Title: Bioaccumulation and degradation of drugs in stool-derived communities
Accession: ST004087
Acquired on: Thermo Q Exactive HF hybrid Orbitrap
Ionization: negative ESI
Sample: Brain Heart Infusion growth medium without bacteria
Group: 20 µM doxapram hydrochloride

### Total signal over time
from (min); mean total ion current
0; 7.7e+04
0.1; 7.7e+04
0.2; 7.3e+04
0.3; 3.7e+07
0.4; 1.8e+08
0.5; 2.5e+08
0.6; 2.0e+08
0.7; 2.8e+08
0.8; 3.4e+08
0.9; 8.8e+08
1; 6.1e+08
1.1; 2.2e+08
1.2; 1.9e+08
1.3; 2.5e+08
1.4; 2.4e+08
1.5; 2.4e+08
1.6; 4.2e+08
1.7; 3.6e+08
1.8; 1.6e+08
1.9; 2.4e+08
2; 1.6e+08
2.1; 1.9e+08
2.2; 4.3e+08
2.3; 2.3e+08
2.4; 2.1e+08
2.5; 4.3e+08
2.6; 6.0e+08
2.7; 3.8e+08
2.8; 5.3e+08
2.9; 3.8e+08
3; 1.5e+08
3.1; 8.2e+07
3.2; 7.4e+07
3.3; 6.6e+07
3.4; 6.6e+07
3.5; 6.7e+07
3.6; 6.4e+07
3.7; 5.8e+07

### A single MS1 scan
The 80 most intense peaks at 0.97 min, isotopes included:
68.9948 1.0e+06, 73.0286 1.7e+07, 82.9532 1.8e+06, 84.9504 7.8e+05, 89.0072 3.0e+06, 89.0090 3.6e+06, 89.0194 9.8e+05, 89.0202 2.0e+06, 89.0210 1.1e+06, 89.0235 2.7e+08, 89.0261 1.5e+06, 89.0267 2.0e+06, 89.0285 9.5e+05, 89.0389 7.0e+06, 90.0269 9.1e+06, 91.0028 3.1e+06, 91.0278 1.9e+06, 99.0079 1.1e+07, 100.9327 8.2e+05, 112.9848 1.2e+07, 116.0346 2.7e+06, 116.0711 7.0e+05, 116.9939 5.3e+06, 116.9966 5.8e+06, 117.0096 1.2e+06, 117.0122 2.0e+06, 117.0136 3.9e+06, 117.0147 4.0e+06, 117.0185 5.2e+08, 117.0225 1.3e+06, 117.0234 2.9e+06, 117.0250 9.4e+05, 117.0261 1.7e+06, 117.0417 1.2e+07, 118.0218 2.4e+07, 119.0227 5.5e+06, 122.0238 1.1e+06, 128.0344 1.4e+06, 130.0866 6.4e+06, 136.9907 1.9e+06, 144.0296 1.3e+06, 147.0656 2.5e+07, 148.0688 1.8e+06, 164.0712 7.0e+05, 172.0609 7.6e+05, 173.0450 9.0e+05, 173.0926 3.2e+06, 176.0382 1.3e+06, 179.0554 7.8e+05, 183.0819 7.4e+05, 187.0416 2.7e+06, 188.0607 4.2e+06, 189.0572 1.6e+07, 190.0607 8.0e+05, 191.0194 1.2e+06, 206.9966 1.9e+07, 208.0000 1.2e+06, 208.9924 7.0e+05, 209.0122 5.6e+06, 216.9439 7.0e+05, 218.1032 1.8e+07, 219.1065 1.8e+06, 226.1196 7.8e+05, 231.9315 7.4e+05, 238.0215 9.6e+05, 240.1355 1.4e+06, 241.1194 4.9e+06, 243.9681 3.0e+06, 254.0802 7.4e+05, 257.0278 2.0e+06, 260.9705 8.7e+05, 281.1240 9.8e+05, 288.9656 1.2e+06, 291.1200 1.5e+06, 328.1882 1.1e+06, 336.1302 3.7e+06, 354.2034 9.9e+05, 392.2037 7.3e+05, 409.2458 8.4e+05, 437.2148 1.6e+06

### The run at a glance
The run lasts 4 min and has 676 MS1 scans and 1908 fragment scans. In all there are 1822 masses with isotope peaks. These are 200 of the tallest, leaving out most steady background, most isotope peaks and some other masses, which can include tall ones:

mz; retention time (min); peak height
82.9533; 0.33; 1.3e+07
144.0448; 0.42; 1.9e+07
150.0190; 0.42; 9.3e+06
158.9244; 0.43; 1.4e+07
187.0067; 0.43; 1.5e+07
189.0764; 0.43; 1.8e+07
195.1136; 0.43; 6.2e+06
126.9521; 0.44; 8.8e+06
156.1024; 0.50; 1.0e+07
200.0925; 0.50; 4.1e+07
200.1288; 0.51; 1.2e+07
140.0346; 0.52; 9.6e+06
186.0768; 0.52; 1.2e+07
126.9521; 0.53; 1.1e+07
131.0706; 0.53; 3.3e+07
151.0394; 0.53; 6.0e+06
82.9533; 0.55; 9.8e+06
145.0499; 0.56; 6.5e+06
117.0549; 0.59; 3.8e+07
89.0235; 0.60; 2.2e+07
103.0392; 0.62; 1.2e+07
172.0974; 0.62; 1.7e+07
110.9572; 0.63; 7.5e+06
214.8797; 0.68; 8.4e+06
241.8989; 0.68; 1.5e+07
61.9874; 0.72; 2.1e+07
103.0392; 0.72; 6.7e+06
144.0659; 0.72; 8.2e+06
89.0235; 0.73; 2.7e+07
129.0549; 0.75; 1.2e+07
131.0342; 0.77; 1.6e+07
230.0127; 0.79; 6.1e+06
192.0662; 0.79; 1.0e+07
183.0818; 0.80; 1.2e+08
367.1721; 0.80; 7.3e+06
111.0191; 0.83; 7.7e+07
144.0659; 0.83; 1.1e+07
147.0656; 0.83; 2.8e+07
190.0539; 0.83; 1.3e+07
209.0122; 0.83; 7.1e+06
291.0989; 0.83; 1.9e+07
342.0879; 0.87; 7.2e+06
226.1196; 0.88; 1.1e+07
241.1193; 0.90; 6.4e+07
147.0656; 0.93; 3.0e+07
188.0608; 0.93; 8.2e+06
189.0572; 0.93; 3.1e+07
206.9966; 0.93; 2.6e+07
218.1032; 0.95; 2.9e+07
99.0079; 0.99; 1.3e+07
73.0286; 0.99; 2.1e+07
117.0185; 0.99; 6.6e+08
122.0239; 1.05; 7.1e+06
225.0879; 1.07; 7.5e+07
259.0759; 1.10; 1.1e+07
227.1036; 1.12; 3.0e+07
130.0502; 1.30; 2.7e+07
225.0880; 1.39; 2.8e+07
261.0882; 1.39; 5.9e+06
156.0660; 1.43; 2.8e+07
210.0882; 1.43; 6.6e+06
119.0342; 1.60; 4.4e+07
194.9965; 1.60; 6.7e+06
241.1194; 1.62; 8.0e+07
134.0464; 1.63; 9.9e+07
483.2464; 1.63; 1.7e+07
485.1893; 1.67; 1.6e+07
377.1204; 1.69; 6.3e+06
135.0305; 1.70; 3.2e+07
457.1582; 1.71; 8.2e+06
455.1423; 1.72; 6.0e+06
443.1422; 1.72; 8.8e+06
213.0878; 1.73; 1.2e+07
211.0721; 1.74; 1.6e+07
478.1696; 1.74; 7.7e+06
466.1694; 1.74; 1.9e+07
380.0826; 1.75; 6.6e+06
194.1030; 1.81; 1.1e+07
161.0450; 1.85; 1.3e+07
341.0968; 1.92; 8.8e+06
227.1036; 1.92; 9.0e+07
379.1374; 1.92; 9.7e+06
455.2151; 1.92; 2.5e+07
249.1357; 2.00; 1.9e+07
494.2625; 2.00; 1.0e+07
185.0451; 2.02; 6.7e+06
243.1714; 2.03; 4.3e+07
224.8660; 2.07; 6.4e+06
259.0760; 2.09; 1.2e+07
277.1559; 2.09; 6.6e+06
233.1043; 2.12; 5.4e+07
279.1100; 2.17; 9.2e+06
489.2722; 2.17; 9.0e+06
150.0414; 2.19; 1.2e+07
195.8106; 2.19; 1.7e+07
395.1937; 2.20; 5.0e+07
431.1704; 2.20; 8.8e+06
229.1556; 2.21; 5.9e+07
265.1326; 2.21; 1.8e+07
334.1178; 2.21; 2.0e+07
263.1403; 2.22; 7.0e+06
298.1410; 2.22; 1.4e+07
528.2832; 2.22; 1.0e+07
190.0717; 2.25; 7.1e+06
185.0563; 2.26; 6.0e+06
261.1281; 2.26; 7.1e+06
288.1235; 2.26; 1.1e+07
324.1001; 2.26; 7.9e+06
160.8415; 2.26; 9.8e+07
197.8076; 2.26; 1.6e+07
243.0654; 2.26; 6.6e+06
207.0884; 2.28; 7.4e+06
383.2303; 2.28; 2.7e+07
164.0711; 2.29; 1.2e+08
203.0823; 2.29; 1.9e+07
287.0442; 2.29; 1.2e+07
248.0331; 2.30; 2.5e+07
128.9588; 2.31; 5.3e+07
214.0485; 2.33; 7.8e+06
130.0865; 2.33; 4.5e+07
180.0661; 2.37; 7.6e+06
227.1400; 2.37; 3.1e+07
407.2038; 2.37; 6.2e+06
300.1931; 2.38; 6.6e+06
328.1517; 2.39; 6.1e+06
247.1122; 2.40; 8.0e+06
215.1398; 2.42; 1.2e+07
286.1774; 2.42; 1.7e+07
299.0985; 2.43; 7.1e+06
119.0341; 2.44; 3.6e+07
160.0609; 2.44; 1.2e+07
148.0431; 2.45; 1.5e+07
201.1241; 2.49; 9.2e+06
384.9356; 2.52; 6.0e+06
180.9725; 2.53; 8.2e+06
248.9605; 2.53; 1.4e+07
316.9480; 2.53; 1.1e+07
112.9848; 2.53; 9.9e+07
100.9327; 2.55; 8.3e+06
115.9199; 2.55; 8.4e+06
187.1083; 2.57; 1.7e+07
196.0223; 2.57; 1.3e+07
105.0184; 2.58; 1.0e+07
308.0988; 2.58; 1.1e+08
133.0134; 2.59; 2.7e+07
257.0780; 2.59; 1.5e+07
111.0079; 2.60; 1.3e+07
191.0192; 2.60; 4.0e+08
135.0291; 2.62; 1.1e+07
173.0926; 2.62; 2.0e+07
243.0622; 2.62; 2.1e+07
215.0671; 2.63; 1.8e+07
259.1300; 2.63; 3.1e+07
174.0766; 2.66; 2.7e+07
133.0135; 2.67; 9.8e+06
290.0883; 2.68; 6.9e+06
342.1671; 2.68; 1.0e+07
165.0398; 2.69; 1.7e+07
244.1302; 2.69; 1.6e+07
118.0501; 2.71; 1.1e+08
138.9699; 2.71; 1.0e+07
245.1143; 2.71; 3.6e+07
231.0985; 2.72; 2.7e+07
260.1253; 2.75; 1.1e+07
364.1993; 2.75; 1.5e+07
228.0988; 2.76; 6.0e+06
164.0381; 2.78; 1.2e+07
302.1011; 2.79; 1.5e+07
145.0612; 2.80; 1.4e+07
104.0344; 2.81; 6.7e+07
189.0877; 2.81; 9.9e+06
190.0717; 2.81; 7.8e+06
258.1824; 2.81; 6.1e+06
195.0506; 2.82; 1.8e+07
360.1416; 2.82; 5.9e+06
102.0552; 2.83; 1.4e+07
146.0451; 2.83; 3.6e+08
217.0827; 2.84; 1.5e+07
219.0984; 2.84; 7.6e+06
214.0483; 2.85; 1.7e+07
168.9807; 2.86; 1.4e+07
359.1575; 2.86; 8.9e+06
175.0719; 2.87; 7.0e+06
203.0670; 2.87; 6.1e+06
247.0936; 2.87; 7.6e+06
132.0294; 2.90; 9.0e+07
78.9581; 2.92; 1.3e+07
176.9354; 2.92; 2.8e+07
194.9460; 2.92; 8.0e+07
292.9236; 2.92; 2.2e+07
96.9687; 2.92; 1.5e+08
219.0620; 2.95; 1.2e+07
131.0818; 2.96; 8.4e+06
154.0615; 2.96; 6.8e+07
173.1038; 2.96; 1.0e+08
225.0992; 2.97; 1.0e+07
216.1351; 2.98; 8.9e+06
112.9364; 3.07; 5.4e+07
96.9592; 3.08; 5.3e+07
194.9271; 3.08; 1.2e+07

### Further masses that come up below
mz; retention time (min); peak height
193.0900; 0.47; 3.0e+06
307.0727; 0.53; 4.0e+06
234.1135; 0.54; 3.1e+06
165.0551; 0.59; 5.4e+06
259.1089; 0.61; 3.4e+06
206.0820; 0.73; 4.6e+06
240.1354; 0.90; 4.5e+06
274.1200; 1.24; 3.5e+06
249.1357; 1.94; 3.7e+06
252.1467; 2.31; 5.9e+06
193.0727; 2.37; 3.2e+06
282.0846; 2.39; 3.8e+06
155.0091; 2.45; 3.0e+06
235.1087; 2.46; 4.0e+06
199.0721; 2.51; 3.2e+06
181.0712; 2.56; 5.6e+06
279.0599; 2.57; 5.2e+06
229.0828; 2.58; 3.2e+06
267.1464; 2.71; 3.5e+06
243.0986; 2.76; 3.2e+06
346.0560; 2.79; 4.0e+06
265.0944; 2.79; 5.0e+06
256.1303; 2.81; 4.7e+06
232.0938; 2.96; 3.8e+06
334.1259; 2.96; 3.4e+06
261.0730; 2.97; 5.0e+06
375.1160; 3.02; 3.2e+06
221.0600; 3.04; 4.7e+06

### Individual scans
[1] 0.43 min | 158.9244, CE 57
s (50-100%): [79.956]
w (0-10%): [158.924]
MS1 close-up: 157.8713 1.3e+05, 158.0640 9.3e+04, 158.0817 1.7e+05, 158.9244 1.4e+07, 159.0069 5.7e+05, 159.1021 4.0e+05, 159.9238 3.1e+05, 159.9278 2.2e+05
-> [M-H]- of CH4O3S3, probably (sulfodisulfanyl)methane, CSSS(=O)(=O)O.
Ranked candidates for CH4O3S3 [M-H]-: (sulfodisulfanyl)methane, CSSS(=O)(=O)O (0.74); something else (0.26)

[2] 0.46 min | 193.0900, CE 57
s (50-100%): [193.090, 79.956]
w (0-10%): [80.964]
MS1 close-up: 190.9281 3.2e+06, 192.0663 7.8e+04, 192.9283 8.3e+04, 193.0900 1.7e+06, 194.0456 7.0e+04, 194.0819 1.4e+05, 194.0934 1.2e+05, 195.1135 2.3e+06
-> Tentatively octane-1-sulfonic acid, CCCCCCCCS(=O)(=O)O (C8H18O3S, [M-H]-). Class: Organic sulfonic acids and derivatives.
Ranked candidates for C8H18O3S [M-H]-: octane-1-sulfonic acid, CCCCCCCCS(=O)(=O)O (0.66); something else (0.34)

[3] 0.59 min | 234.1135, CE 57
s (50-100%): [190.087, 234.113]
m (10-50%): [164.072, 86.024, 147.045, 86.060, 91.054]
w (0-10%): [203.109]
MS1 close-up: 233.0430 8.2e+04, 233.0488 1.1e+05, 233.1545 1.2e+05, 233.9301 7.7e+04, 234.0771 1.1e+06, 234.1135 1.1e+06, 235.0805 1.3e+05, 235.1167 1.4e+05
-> [M-H]- of C13H17NO3, probably Phe-C4:0, CCCC(=O)NC(Cc1ccccc1)C(=O)O. The spectrum may be mixed.
Peak assignments: 234.113 = C13H16NO3- (precursor); 190.087 = C11H12NO2- loss of C2H4O; 164.072 = C9H10NO2- loss of C4H6O; 147.045 = C9H7O2- loss of C4H9NO; 91.054 = C7H7- loss of C6H9NO3; 86.060 = C4H8NO- loss of C9H8O2; 86.024 = C3H4NO2- loss of C10H12O
Ranked candidates for C13H17NO3 [M-H]-: Phe-C4:0, CCCC(=O)NC(Cc1ccccc1)C(=O)O (0.75); 2-(2-methylpropanoylamino)-3-phenylpropanoic acid, CC(C)C(=O)NC(Cc1ccccc1)C(=O)O (0.10); something else (0.15)

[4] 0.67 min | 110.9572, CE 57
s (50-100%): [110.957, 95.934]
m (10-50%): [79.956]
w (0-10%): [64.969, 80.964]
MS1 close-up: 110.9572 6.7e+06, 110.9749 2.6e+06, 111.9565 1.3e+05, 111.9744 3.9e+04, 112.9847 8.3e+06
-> Tentatively (sulfanylsulfonyl)methane, CS(=O)(=O)S (CH4O2S2, [M-H]-). Class: Sulfonyls.
Peak assignments: 110.957 = CH3O2S2- (precursor); 64.969 = HO2S- loss of CH2S
Ranked candidates for CH4O2S2 [M-H]-: (sulfanylsulfonyl)methane, CS(=O)(=O)S (0.53); sulfinosulfanylmethane, CSS(=O)O (0.14); something else (0.33)

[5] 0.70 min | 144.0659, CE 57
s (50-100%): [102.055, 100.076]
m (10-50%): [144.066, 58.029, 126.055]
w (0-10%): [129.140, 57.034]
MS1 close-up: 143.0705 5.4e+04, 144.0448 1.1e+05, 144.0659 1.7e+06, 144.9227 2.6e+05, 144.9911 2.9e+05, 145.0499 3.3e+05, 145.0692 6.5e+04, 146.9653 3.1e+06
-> [M-H]- of C6H11NO3, probably 4-acetamidobutanoate, CC(=O)NCCCC(=O)O. Class: Carboxylic acids and derivatives.
Peak assignments: 144.066 = C6H10NO3- (precursor); 126.055 = C6H8NO2- loss of H2O; 102.055 = C4H8NO2- loss of C2H2O; 100.076 = C5H10NO- loss of CO2; 58.029 = C2H4NO- loss of C4H6O2; 57.034 = C3H5O- loss of C3H5NO2
Ranked candidates for C6H11NO3 [M-H]-: 4-acetamidobutanoate, CC(=O)NCCCC(=O)O (0.89); something else (0.11)

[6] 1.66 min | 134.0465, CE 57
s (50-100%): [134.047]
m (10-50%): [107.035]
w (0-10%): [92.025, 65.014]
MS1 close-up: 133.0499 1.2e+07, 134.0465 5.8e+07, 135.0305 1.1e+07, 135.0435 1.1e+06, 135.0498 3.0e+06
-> Tentatively Adenine, Nc1nc[nH]c2ncnc1-2 (C5H5N5, [M-H]-). This scan alone may not settle the call.
Peak assignments: 134.047 = C5H4N5- (precursor); 107.035 = C4H3N4- loss of HCN; 92.025 = C4H2N3- loss of CH2N2; 65.014 = C3HN2- loss of C2H3N3
Ranked candidates for C5H5N5 [M-H]-: Adenine, Nc1nc[nH]c2ncnc1-2 (0.61); something else (0.39)

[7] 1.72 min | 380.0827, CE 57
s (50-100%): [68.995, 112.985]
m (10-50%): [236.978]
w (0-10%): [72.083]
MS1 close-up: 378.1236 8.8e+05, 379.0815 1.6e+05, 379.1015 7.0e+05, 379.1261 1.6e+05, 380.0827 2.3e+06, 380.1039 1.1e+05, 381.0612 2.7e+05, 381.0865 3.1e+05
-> [M+CF3COO]- of C10H13N5O4, probably Adenosine, Nc1ncnc2c1ncn2C1OC(CO)C(O)C1O. Another ion of the same compound would help confirm this.
Peak assignments: 112.985 = C2F3O2-; 68.995 = CF3-

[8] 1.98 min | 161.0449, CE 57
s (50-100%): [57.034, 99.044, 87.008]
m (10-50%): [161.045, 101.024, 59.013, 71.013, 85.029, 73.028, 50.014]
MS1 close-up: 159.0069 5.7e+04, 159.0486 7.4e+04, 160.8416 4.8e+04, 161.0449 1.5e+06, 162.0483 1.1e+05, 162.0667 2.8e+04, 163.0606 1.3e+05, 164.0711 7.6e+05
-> Level 3: C6H10O5 | [M-H]- | Meglutol or isomer | OC(C)(CC(=O)O)CC(=O)O.
Peak assignments: 161.045 = C6H9O5- (precursor); 101.024 = C4H5O3- loss of C2H4O2; 99.044 = C5H7O2- loss of CH2O3; 73.028 = C3H5O2- loss of C3H4O3; 59.013 = C2H3O2- loss of C4H6O3; 57.034 = C3H5O- loss of C3H4O4

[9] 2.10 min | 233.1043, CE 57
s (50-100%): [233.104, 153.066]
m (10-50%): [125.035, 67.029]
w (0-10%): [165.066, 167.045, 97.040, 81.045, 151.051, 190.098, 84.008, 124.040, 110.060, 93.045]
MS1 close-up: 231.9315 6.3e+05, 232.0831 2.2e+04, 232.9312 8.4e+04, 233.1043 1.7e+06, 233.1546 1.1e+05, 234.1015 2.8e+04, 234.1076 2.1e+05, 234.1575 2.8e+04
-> [M-H]- of Cyclo(his-pro) (C11H14N4O2); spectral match. O=C1NC(Cc2cnc[nH]2)C(=O)N2CCCC12 Isomers are not excluded.
Peak assignments: 233.104 = C11H13N4O2- (precursor); 190.098 = C10H12N3O- loss of HNCO; 165.066 = C8H9N2O2- loss of C3H4N2; 153.066 = C7H9N2O2- loss of C4H4N2; 151.051 = C7H7N2O2- loss of C4H6N2; 125.035 = C5H5N2O2- loss of C6H8N2; 124.040 = C6H6NO2- loss of C5H7N3; 97.040 = C4H5N2O- loss of C7H8N2O; 84.008 = C3H2NO2- loss of C8H11N3; 81.045 = C4H5N2- loss of C7H8N2O2; 67.029 = C3H3N2- loss of C8H10N2O2

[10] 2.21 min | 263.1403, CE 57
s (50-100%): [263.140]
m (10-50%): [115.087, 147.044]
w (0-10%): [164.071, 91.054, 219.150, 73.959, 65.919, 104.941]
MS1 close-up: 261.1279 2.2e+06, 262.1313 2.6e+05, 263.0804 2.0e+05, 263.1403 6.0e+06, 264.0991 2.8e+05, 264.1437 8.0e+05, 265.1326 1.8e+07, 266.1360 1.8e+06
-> [M-H]- of Valylphenylalanine (C14H20N2O3); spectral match. CC(C)C(N)C(=O)NC(Cc1ccccc1)C(=O)O No standard was run, so an isomer is possible.
Peak assignments: 263.140 = C14H19N2O3- (precursor); 219.150 = C13H19N2O- loss of CO2; 164.071 = C9H10NO2- loss of C5H9NO; 147.044 = C9H7O2- loss of C5H12N2O; 115.087 = C5H11N2O- loss of C9H8O2; 91.054 = C7H7- loss of C7H12N2O3

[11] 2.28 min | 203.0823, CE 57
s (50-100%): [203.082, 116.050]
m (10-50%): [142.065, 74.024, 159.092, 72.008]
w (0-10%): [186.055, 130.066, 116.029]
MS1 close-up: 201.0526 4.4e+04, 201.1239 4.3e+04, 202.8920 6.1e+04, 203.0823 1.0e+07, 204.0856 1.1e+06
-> [M-H]-, C11H12N2O2, NC(Cc1c[nH]c2ccccc12)C(=O)O, Tryptophan [level 2] Regioisomers cannot be ruled out by MS2. Belongs to Organoheterocyclic compounds > Indoles and derivatives.
Peak assignments: 203.082 = C11H11N2O2- (precursor); 186.055 = C11H8NO2- loss of NH3; 159.092 = C10H11N2- loss of CO2; 142.065 = C10H8N- loss of CH3NO2; 130.066 = C9H8N- loss of C2H3NO2; 116.050 = C8H6N- loss of C3H5NO2; 74.024 = C2H4NO2- glycinate; 72.008 = C2H2NO2- loss of C9H9N

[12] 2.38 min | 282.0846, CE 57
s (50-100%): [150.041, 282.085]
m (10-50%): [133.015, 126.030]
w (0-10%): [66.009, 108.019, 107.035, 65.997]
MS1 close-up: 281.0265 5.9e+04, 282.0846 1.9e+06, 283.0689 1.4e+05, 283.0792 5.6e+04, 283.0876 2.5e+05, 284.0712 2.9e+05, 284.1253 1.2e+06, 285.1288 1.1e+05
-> C10H13N5O5, seen as [M-H]-. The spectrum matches Guanosine, Nc1nc(=O)c2ncn(C3OC(CO)C(O)C3O)c2[nH]1 (MSI level 2).
Peak assignments: 282.085 = C10H12N5O5- (precursor); 150.041 = C5H4N5O- loss of C5H8O4; 126.030 = C4H4N3O2- loss of C6H8N2O3; 108.019 = C4H2N3O- loss of C6H10N2O4

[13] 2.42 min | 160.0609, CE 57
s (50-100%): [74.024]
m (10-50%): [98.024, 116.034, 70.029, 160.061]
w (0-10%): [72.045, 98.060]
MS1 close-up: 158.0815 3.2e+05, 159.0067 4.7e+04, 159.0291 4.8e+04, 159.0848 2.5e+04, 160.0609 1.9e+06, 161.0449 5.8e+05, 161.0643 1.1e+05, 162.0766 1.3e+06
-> Level 2: C6H11NO4 | [M-H]- | CC(=O)NC(C(=O)O)C(C)O.
Peak assignments: 160.061 = C6H10NO4- (precursor); 116.034 = C4H6NO3- loss of C2H4O; 98.024 = C4H4NO2- loss of C2H6O2; 74.024 = C2H4NO2- glycinate; 72.045 = C3H6NO- loss of C3H4O3; 70.029 = C3H4NO- loss of C3H6O3

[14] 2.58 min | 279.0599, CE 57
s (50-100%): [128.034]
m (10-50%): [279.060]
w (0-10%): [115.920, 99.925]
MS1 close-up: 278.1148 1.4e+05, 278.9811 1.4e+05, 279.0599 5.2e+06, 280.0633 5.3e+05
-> [M+Na-2H]- of C10H14N2O6; a weak lead is PyroGlu-Glu, O=C(O)CCC(NC(=O)C1CCC(=O)N1)C(=O)O or something close to it. Class: Carboxylic acids and derivatives. Another ion of the same compound would help confirm this.
Peak assignments: 279.060 = C10H12N2NaO6- (precursor); 128.034 = C5H6NO3- loss of C5H6NNaO3

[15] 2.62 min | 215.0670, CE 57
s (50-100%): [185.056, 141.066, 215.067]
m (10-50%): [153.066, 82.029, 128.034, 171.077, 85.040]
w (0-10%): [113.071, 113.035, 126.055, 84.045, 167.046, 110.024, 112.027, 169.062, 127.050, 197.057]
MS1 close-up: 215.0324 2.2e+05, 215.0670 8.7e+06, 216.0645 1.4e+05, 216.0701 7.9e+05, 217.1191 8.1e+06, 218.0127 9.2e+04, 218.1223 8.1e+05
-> [M-H]- of C8H12N2O5; probably O=C1CCC(C(=O)NC(CO)C(=O)O)N1 or a near isomer. Class: Carboxylic acids and derivatives.
Peak assignments: 215.067 = C8H11N2O5- (precursor); 185.056 = C7H9N2O4- loss of CH2O; 171.077 = C7H11N2O3- loss of CO2; 153.066 = C7H9N2O2- loss of CH2O3; 141.066 = C6H9N2O2- loss of C2H2O3; 128.034 = C5H6NO3- loss of C3H5NO2; 126.055 = C6H8NO2- loss of C2H3NO3; 113.071 = C5H9N2O- loss of C3H2O4; 113.035 = C4H5N2O2- loss of C4H6O3; 85.040 = C3H5N2O- loss of C5H6O4; 82.029 = C4H4NO- loss of C4H7NO4

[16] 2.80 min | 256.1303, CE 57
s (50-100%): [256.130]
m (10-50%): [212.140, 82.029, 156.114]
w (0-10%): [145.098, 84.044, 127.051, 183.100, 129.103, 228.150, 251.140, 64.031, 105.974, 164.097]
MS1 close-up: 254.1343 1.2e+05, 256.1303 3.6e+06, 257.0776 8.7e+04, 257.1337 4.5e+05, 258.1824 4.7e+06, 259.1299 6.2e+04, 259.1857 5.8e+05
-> [M-H]- of C11H19N3O4; probably PyroGlu-Lys, NCCCCC(NC(=O)C1CCC(=O)N1)C(=O)O or a near isomer. Class: Carboxylic acids and derivatives.
Peak assignments: 256.130 = C11H18N3O4- (precursor); 212.140 = C10H18N3O2- loss of CO2; 156.114 = C7H14N3O- loss of C4H4O3; 145.098 = C6H13N2O2- loss of C5H5NO2; 127.051 = C5H7N2O2- loss of C6H11NO2; 84.044 = C4H6NO- loss of C7H12N2O3; 82.029 = C4H4NO- loss of C7H14N2O3

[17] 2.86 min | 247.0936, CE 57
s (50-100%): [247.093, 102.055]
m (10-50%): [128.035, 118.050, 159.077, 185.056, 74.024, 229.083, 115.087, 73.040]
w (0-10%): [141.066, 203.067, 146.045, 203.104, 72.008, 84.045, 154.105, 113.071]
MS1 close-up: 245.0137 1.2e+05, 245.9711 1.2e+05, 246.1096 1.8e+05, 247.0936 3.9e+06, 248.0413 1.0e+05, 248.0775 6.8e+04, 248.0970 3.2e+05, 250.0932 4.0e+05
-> [M-H]- of C9H16N2O6; a weak lead is Thr-Glu, CC(O)C(N)C(=O)NC(CCC(=O)O)C(=O)O or something close to it. Class: Carboxylic acids and derivatives.
Peak assignments: 247.093 = C9H15N2O6- (precursor); 229.083 = C9H13N2O5- loss of H2O; 203.104 = C8H15N2O4- loss of CO2; 203.067 = C7H11N2O5- loss of C2H4O; 185.056 = C7H9N2O4- loss of C2H6O2; 159.077 = C6H11N2O3- loss of C3H4O3; 146.045 = C5H8NO4- loss of C4H7NO2; 141.066 = C6H9N2O2- loss of C3H6O4; 128.035 = C5H6NO3- loss of C4H9NO3; 118.050 = C4H8NO3- loss of C5H7NO3; 115.087 = C5H11N2O- loss of C4H4O5; 102.055 = C4H8NO2- loss of C5H7NO4; 84.045 = C4H6NO- loss of C5H9NO5; 74.024 = C2H4NO2- loss of C7H11NO4; 73.040 = C2H5N2O- loss of C7H10O5; 72.008 = C2H2NO2- loss of C7H13NO4

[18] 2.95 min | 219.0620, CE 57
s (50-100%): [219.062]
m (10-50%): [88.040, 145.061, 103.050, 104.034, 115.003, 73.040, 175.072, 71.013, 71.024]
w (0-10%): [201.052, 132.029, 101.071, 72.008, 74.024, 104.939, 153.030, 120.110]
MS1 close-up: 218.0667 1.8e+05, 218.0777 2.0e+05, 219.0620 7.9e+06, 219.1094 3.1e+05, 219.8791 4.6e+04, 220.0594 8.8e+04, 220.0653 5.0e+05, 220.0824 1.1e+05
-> [M-H]- of C7H12N2O6; a weak lead is H-ser-asp-oh, NC(CO)C(=O)NC(CC(=O)O)C(=O)O or something close to it. Class: Carboxylic acids and derivatives.
Peak assignments: 219.062 = C7H11N2O6- (precursor); 201.052 = C7H9N2O5- loss of H2O; 175.072 = C6H11N2O4- loss of CO2; 145.061 = C5H9N2O3- loss of C2H2O3; 132.029 = C4H6NO4- loss of C3H5NO2; 115.003 = C4H3O4- loss of C3H8N2O2; 104.034 = C3H6NO3- loss of C4H5NO3; 103.050 = C3H7N2O2- loss of C4H4O4; 101.071 = C4H9N2O- loss of C3H2O5; 88.040 = C3H6NO2- loss of C4H5NO4; 74.024 = C2H4NO2- loss of C5H7NO4; 73.040 = C2H5N2O- loss of C5H6O5; 72.008 = C2H2NO2- loss of C5H9NO4; 71.024 = C2H3N2O- loss of C5H8O5; 71.013 = C3H3O2- loss of C4H8N2O4

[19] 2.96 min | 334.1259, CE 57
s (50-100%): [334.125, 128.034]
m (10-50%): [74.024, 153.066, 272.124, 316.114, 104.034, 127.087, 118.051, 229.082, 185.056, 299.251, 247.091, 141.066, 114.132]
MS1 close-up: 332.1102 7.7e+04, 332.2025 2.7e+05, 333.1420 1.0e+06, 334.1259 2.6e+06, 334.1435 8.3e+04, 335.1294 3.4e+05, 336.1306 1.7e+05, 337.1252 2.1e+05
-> [M-H]- of C12H21N3O8; a weak lead is Thr-Glu-Ser, CC(O)C(N)C(=O)NC(CCC(=O)O)C(=O)NC(CO)C(=O)O or something close to it.
Peak assignments: 334.125 = C12H20N3O8- (precursor); 316.114 = C12H18N3O7- loss of H2O; 272.124 = C11H18N3O5- loss of CH2O3; 247.091 = C9H15N2O6- loss of C3H5NO2; 229.082 = C9H13N2O5- loss of C3H7NO3; 185.056 = C7H9N2O4- loss of C5H11NO4; 153.066 = C7H9N2O2- loss of C5H11NO6; 141.066 = C6H9N2O2- loss of C6H11NO6; 128.034 = C5H6NO3-; 127.087 = C6H11N2O-; 118.051 = C4H8NO3-; 104.034 = C3H6NO3-; 74.024 = C2H4NO2-

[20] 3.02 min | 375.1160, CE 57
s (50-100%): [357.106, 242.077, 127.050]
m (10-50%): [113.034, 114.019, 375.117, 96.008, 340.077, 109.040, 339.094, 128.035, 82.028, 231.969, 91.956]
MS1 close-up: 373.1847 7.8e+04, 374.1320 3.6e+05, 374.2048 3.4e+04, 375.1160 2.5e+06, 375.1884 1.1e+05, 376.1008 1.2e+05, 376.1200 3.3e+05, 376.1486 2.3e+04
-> [M-H]- of C13H20N4O9; probably Asp-Glu-Asn, NC(=O)CC(NC(=O)C(CCC(=O)O)NC(=O)C(N)CC(=O)O)C(=O)O or a near isomer.
Peak assignments: 375.117 = C13H19N4O9- (precursor); 357.106 = C13H17N4O8- loss of H2O; 340.077 = C13H14N3O8- loss of H2O + NH3; 339.094 = C13H15N4O7- loss of 2 H2O; 242.077 = C9H12N3O5- loss of C4H7NO4; 128.035 = C5H6NO3-; 127.050 = C5H7N2O2-; 114.019 = C4H4NO3-; 113.034 = C4H5N2O2-; 109.040 = C5H5N2O-; 96.008 = C4H2NO2-; 82.028 = C4H4NO-

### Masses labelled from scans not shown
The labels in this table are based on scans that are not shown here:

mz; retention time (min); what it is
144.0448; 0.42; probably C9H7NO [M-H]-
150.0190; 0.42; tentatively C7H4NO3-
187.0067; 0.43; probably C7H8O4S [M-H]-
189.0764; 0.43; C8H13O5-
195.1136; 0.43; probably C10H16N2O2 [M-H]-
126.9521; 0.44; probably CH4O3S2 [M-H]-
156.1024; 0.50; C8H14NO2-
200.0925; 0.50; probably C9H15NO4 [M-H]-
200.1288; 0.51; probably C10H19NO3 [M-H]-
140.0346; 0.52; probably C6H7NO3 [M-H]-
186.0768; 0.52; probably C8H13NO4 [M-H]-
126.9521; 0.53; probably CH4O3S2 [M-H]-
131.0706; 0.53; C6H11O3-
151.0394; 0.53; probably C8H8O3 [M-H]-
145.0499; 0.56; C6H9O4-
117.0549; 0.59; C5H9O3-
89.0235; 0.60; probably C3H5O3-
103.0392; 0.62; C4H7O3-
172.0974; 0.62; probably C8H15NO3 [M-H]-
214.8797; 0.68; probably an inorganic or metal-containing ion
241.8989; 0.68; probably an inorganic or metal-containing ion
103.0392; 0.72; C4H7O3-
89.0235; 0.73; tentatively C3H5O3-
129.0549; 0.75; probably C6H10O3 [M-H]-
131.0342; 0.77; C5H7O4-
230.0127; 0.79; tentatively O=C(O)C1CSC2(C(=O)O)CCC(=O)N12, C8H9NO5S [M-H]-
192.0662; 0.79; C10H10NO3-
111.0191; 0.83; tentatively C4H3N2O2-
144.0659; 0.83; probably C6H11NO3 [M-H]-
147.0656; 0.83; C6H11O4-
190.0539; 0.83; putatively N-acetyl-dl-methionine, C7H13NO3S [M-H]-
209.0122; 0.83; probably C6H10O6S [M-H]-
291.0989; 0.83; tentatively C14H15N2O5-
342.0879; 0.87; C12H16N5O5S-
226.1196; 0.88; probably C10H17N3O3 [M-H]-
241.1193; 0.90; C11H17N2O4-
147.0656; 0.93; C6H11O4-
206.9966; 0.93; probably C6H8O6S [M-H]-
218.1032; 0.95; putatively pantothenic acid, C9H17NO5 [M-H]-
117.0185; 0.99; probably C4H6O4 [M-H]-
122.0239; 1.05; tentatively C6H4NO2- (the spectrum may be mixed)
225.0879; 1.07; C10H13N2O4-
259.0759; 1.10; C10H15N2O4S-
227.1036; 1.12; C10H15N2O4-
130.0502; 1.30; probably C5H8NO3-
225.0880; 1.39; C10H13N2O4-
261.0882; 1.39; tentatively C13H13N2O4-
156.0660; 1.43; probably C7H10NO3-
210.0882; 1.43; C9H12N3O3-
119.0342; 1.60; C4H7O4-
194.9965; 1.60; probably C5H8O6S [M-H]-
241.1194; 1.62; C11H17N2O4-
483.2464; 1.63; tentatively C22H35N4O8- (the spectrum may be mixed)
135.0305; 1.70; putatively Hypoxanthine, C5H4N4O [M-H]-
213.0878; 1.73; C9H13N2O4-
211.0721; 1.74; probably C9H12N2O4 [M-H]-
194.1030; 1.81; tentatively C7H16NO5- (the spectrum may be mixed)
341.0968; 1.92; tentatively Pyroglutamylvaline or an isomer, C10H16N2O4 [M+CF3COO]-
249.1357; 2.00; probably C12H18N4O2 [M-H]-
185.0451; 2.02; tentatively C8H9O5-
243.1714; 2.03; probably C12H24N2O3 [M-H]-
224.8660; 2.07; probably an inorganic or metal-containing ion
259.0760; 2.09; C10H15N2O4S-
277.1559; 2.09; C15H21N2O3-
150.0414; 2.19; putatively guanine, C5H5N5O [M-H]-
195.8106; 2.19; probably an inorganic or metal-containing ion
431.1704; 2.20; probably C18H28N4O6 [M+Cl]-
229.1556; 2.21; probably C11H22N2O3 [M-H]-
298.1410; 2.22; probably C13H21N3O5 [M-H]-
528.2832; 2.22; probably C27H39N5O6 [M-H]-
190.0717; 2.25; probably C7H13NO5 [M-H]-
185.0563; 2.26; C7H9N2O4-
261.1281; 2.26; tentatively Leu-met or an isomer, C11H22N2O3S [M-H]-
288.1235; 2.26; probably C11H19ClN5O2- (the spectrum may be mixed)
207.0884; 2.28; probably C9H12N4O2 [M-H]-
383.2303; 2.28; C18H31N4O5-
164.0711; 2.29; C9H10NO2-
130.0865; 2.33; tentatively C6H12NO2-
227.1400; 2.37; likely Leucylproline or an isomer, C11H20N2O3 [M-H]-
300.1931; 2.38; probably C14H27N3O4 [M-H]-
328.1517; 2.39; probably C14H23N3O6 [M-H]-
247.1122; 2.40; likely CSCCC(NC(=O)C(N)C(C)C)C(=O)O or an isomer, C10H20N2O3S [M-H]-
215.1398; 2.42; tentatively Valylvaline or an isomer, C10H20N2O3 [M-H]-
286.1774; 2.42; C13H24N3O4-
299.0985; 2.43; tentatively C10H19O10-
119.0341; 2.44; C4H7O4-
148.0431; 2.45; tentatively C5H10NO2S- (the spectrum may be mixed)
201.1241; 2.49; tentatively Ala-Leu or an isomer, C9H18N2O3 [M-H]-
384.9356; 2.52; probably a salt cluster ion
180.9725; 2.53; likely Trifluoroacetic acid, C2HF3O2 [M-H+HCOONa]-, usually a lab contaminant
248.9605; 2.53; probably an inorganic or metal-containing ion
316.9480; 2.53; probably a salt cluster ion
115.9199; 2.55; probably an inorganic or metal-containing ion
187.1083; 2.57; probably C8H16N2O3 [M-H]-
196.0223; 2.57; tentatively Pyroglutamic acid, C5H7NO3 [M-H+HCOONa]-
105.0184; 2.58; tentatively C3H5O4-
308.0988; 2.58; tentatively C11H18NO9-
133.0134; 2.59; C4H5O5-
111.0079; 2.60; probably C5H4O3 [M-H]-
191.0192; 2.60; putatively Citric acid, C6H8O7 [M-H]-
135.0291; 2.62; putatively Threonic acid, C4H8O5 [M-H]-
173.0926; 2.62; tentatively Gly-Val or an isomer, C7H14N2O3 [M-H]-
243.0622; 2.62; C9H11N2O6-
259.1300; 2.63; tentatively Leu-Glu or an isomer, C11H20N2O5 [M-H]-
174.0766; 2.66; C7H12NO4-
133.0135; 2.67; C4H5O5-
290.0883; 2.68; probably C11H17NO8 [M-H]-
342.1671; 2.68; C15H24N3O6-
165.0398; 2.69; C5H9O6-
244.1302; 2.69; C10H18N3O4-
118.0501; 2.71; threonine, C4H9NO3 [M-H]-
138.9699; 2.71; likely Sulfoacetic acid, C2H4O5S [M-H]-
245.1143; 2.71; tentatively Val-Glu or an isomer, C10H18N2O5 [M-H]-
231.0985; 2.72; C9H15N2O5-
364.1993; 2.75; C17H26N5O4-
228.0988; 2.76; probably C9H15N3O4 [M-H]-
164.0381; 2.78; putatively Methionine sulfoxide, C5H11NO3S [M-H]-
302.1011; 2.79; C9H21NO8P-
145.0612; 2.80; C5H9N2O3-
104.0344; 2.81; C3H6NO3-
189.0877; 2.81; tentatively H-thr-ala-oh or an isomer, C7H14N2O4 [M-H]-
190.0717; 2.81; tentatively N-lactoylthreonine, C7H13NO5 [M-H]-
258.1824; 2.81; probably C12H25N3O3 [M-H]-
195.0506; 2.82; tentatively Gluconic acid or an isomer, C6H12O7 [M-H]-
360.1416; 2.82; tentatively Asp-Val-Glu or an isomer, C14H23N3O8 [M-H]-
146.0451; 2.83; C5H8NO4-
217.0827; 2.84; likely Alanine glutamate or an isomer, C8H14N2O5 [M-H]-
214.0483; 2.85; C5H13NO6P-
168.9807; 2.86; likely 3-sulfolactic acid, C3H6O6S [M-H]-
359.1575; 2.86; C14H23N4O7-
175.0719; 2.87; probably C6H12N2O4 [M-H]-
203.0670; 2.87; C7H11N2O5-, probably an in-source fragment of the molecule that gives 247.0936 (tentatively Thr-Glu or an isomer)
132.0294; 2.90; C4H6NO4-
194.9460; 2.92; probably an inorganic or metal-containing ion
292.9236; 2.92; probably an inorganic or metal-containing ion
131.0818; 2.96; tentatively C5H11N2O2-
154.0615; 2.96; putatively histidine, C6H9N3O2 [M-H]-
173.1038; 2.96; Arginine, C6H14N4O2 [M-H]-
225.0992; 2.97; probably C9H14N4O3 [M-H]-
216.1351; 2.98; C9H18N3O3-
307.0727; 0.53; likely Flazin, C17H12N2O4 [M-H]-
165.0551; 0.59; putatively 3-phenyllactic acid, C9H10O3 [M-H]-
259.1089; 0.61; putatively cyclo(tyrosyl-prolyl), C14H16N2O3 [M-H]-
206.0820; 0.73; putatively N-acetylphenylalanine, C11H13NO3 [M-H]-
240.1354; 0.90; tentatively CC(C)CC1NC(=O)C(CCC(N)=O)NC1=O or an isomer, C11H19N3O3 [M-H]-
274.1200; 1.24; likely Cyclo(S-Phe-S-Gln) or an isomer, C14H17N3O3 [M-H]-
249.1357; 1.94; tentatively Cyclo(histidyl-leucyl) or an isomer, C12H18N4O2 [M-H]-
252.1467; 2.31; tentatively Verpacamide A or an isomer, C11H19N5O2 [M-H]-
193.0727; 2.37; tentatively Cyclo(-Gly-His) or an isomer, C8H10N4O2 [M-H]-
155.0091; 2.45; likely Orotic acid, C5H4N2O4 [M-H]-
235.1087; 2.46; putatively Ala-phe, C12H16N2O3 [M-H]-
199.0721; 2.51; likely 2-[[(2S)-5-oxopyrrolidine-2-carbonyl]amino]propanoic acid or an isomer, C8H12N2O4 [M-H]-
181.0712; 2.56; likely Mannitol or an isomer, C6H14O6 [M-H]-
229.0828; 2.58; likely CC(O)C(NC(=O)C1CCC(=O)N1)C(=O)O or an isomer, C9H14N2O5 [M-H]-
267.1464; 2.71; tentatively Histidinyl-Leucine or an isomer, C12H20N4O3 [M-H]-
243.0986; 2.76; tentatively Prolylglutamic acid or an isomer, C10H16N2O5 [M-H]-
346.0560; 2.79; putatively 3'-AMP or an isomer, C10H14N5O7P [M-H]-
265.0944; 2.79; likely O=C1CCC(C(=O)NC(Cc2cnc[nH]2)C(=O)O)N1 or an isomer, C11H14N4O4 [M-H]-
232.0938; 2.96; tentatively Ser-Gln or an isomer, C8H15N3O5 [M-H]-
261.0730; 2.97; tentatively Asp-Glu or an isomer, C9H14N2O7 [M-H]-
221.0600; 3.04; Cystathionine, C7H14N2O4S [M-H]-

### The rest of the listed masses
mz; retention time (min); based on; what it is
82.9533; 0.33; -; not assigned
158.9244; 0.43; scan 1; likely (sulfodisulfanyl)methane, CH4O3S3 [M-H]-
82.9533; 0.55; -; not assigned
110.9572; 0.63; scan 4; tentatively (sulfanylsulfonyl)methane, CH4O2S2 [M-H]-
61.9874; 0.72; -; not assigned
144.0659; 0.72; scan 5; likely 4-acetamidobutanoate, C6H11NO3 [M-H]-
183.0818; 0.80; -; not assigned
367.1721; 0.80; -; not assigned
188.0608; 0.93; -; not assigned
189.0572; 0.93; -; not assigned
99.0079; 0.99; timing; probably [M-H-H2O]- of the molecule that gives 117.0185 (C4H6O4)
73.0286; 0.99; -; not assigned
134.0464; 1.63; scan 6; tentatively Adenine, C5H5N5 [M-H]-
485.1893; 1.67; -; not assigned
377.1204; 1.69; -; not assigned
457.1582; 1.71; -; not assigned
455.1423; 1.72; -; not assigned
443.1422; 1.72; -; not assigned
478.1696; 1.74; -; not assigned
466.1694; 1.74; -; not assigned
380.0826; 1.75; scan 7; likely Adenosine, C10H13N5O4 [M+CF3COO]-
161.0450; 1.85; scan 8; tentatively Meglutol or an isomer, C6H10O5 [M-H]-
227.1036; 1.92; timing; probably [M-H]- of the molecule that gives 341.0968 (tentatively Pyroglutamylvaline or an isomer)
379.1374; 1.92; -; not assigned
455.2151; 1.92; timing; probably [2M-H]- of the molecule that gives 341.0968 (tentatively Pyroglutamylvaline or an isomer)
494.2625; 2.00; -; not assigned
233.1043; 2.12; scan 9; putatively Cyclo(his-pro), C11H14N4O2 [M-H]-
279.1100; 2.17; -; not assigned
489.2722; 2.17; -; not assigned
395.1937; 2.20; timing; probably [M-H]- of the molecule that gives 431.1704 (C18H28N4O6)
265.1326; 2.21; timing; probably [M+Cl]- of the molecule that gives 229.1556 (C11H22N2O3)
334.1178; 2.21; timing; probably [M+Cl]- of the molecule that gives 298.1410 (C13H21N3O5)
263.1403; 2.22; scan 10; putatively Valylphenylalanine, C14H20N2O3 [M-H]-
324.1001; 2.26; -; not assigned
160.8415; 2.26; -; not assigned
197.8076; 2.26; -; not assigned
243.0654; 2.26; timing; probably [M+Cl]- of the molecule that gives 207.0884 (C9H12N4O2)
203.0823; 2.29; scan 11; putatively Tryptophan, C11H12N2O2 [M-H]-
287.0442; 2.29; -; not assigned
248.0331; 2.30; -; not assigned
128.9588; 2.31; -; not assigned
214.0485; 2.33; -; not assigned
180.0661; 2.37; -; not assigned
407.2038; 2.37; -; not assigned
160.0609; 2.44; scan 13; putatively CC(=O)NC(C(=O)O)C(C)O, C6H11NO4 [M-H]-
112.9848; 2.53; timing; probably [M-H]- of the molecule that gives 180.9725 (likely Trifluoroacetic acid), usually a lab contaminant
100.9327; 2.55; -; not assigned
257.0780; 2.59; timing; probably [M-H]- of the molecule that gives 279.0599 (tentatively PyroGlu-Glu or an isomer)
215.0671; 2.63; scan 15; likely O=C1CCC(C(=O)NC(CO)C(=O)O)N1 or an isomer, C8H12N2O5 [M-H]-
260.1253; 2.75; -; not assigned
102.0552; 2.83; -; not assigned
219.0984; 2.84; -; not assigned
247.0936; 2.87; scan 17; tentatively Thr-Glu or an isomer, C9H16N2O6 [M-H]-
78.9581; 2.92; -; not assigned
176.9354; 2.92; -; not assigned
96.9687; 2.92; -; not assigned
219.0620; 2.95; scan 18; tentatively H-ser-asp-oh or an isomer, C7H12N2O6 [M-H]-
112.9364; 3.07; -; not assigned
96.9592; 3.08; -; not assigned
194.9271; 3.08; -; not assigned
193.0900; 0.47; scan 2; tentatively octane-1-sulfonic acid, C8H18O3S [M-H]-, usually a lab contaminant
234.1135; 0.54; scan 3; likely Phe-C4:0, C13H17NO3 [M-H]- (the spectrum may be mixed)
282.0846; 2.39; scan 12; putatively Guanosine, C10H13N5O5 [M-H]-
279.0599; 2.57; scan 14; tentatively PyroGlu-Glu or an isomer, C10H14N2O6 [M+Na-2H]-
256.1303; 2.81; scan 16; likely PyroGlu-Lys or an isomer, C11H19N3O4 [M-H]-
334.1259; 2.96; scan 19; tentatively Thr-Glu-Ser or an isomer, C12H21N3O8 [M-H]-
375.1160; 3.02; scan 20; likely Asp-Glu-Asn or an isomer, C13H20N4O9 [M-H]-

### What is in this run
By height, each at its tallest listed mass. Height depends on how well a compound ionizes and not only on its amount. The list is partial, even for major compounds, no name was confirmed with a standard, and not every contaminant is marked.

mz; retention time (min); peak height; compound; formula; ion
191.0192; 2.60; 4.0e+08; putatively Citric acid; C6H8O7; [M-H]-
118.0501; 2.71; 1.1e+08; threonine; C4H9NO3; [M-H]-
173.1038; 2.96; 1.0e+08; Arginine; C6H14N4O2; [M-H]-
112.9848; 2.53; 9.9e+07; likely Trifluoroacetic acid, usually a lab contaminant; C2HF3O2; probably [M-H]-
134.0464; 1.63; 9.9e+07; tentatively Adenine; C5H5N5; [M-H]-
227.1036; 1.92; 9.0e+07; tentatively Pyroglutamylvaline or an isomer; C10H16N2O4; probably [M-H]-
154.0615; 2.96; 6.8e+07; putatively histidine; C6H9N3O2; [M-H]-
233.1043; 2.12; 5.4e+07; putatively Cyclo(his-pro); C11H14N4O2; [M-H]-
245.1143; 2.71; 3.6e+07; tentatively Val-Glu or an isomer; C10H18N2O5; [M-H]-
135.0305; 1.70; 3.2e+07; putatively Hypoxanthine; C5H4N4O; [M-H]-
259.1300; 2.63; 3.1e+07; tentatively Leu-Glu or an isomer; C11H20N2O5; [M-H]-
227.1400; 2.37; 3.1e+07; likely Leucylproline or an isomer; C11H20N2O3; [M-H]-
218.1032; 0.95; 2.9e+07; putatively pantothenic acid; C9H17NO5; [M-H]-
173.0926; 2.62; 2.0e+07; tentatively Gly-Val or an isomer; C7H14N2O3; [M-H]-
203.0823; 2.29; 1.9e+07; putatively Tryptophan; C11H12N2O2; [M-H]-
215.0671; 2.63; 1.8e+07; likely O=C1CCC(C(=O)NC(CO)C(=O)O)N1 or an isomer; C8H12N2O5; [M-H]-
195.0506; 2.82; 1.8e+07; tentatively Gluconic acid or an isomer; C6H12O7; [M-H]-
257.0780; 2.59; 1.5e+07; tentatively PyroGlu-Glu or an isomer; C10H14N2O6; probably [M-H]-
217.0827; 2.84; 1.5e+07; likely Alanine glutamate or an isomer; C8H14N2O5; [M-H]-
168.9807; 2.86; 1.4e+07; likely 3-sulfolactic acid; C3H6O6S; [M-H]-
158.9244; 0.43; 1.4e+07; likely (sulfodisulfanyl)methane; CH4O3S3; [M-H]-
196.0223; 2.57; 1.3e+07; tentatively Pyroglutamic acid; C5H7NO3; [M-H+HCOONa]-
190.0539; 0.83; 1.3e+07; putatively N-acetyl-dl-methionine; C7H13NO3S; [M-H]-
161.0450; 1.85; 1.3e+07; tentatively Meglutol or an isomer; C6H10O5; [M-H]-
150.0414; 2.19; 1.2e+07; putatively guanine; C5H5N5O; [M-H]-
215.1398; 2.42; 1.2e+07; tentatively Valylvaline or an isomer; C10H20N2O3; [M-H]-
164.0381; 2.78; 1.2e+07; putatively Methionine sulfoxide; C5H11NO3S; [M-H]-
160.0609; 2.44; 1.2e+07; putatively CC(=O)NC(C(=O)O)C(C)O; C6H11NO4; [M-H]-
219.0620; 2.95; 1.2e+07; tentatively H-ser-asp-oh or an isomer; C7H12N2O6; [M-H]-
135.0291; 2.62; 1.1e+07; putatively Threonic acid; C4H8O5; [M-H]-
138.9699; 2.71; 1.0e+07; likely Sulfoacetic acid; C2H4O5S; [M-H]-
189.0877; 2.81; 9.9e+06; tentatively H-thr-ala-oh or an isomer; C7H14N2O4; [M-H]-
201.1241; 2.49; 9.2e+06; tentatively Ala-Leu or an isomer; C9H18N2O3; [M-H]-
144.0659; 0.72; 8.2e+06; likely 4-acetamidobutanoate; C6H11NO3; [M-H]-
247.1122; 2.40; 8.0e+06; likely CSCCC(NC(=O)C(N)C(C)C)C(=O)O or an isomer; C10H20N2O3S; [M-H]-
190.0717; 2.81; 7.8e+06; tentatively N-lactoylthreonine; C7H13NO5; [M-H]-
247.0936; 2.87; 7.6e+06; tentatively Thr-Glu or an isomer; C9H16N2O6; [M-H]-
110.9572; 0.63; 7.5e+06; tentatively (sulfanylsulfonyl)methane; CH4O2S2; [M-H]-
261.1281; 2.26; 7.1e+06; tentatively Leu-met or an isomer; C11H22N2O3S; [M-H]-
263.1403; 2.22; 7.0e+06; putatively Valylphenylalanine; C14H20N2O3; [M-H]-
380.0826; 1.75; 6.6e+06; likely Adenosine; C10H13N5O4; [M+CF3COO]-
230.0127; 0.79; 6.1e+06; tentatively O=C(O)C1CSC2(C(=O)O)CCC(=O)N12; C8H9NO5S; [M-H]-
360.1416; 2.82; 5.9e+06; tentatively Asp-Val-Glu or an isomer; C14H23N3O8; [M-H]-
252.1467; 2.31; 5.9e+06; tentatively Verpacamide A or an isomer; C11H19N5O2; [M-H]-
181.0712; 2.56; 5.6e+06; likely Mannitol or an isomer; C6H14O6; [M-H]-
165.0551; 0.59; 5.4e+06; putatively 3-phenyllactic acid; C9H10O3; [M-H]-
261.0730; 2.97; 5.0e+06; tentatively Asp-Glu or an isomer; C9H14N2O7; [M-H]-
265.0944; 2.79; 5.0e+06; likely O=C1CCC(C(=O)NC(Cc2cnc[nH]2)C(=O)O)N1 or an isomer; C11H14N4O4; [M-H]-
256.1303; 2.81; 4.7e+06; likely PyroGlu-Lys or an isomer; C11H19N3O4; [M-H]-
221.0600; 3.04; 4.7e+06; Cystathionine; C7H14N2O4S; [M-H]-
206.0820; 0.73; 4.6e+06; putatively N-acetylphenylalanine; C11H13NO3; [M-H]-
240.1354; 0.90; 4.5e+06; tentatively CC(C)CC1NC(=O)C(CCC(N)=O)NC1=O or an isomer; C11H19N3O3; [M-H]-
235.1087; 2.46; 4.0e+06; putatively Ala-phe; C12H16N2O3; [M-H]-
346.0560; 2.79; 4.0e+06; putatively 3'-AMP or an isomer; C10H14N5O7P; [M-H]-
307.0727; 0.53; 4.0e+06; likely Flazin; C17H12N2O4; [M-H]-
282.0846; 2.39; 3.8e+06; putatively Guanosine; C10H13N5O5; [M-H]-
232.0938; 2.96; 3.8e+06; tentatively Ser-Gln or an isomer; C8H15N3O5; [M-H]-
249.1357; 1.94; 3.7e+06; tentatively Cyclo(histidyl-leucyl) or an isomer; C12H18N4O2; [M-H]-
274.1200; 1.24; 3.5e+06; likely Cyclo(S-Phe-S-Gln) or an isomer; C14H17N3O3; [M-H]-
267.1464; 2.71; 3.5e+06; tentatively Histidinyl-Leucine or an isomer; C12H20N4O3; [M-H]-
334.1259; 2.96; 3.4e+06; tentatively Thr-Glu-Ser or an isomer; C12H21N3O8; [M-H]-
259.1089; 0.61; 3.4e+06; putatively cyclo(tyrosyl-prolyl); C14H16N2O3; [M-H]-
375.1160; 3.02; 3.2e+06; likely Asp-Glu-Asn or an isomer; C13H20N4O9; [M-H]-
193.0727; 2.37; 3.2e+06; tentatively Cyclo(-Gly-His) or an isomer; C8H10N4O2; [M-H]-
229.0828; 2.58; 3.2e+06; likely CC(O)C(NC(=O)C1CCC(=O)N1)C(=O)O or an isomer; C9H14N2O5; [M-H]-
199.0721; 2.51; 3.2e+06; likely 2-[[(2S)-5-oxopyrrolidine-2-carbonyl]amino]propanoic acid or an isomer; C8H12N2O4; [M-H]-
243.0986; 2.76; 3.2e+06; tentatively Prolylglutamic acid or an isomer; C10H16N2O5; [M-H]-
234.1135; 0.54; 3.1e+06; likely Phe-C4:0 (the spectrum may be mixed); C13H17NO3; [M-H]-
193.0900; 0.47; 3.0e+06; tentatively octane-1-sulfonic acid, usually a lab contaminant; C8H18O3S; [M-H]-
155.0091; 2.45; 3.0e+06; likely Orotic acid; C5H4N2O4; [M-H]-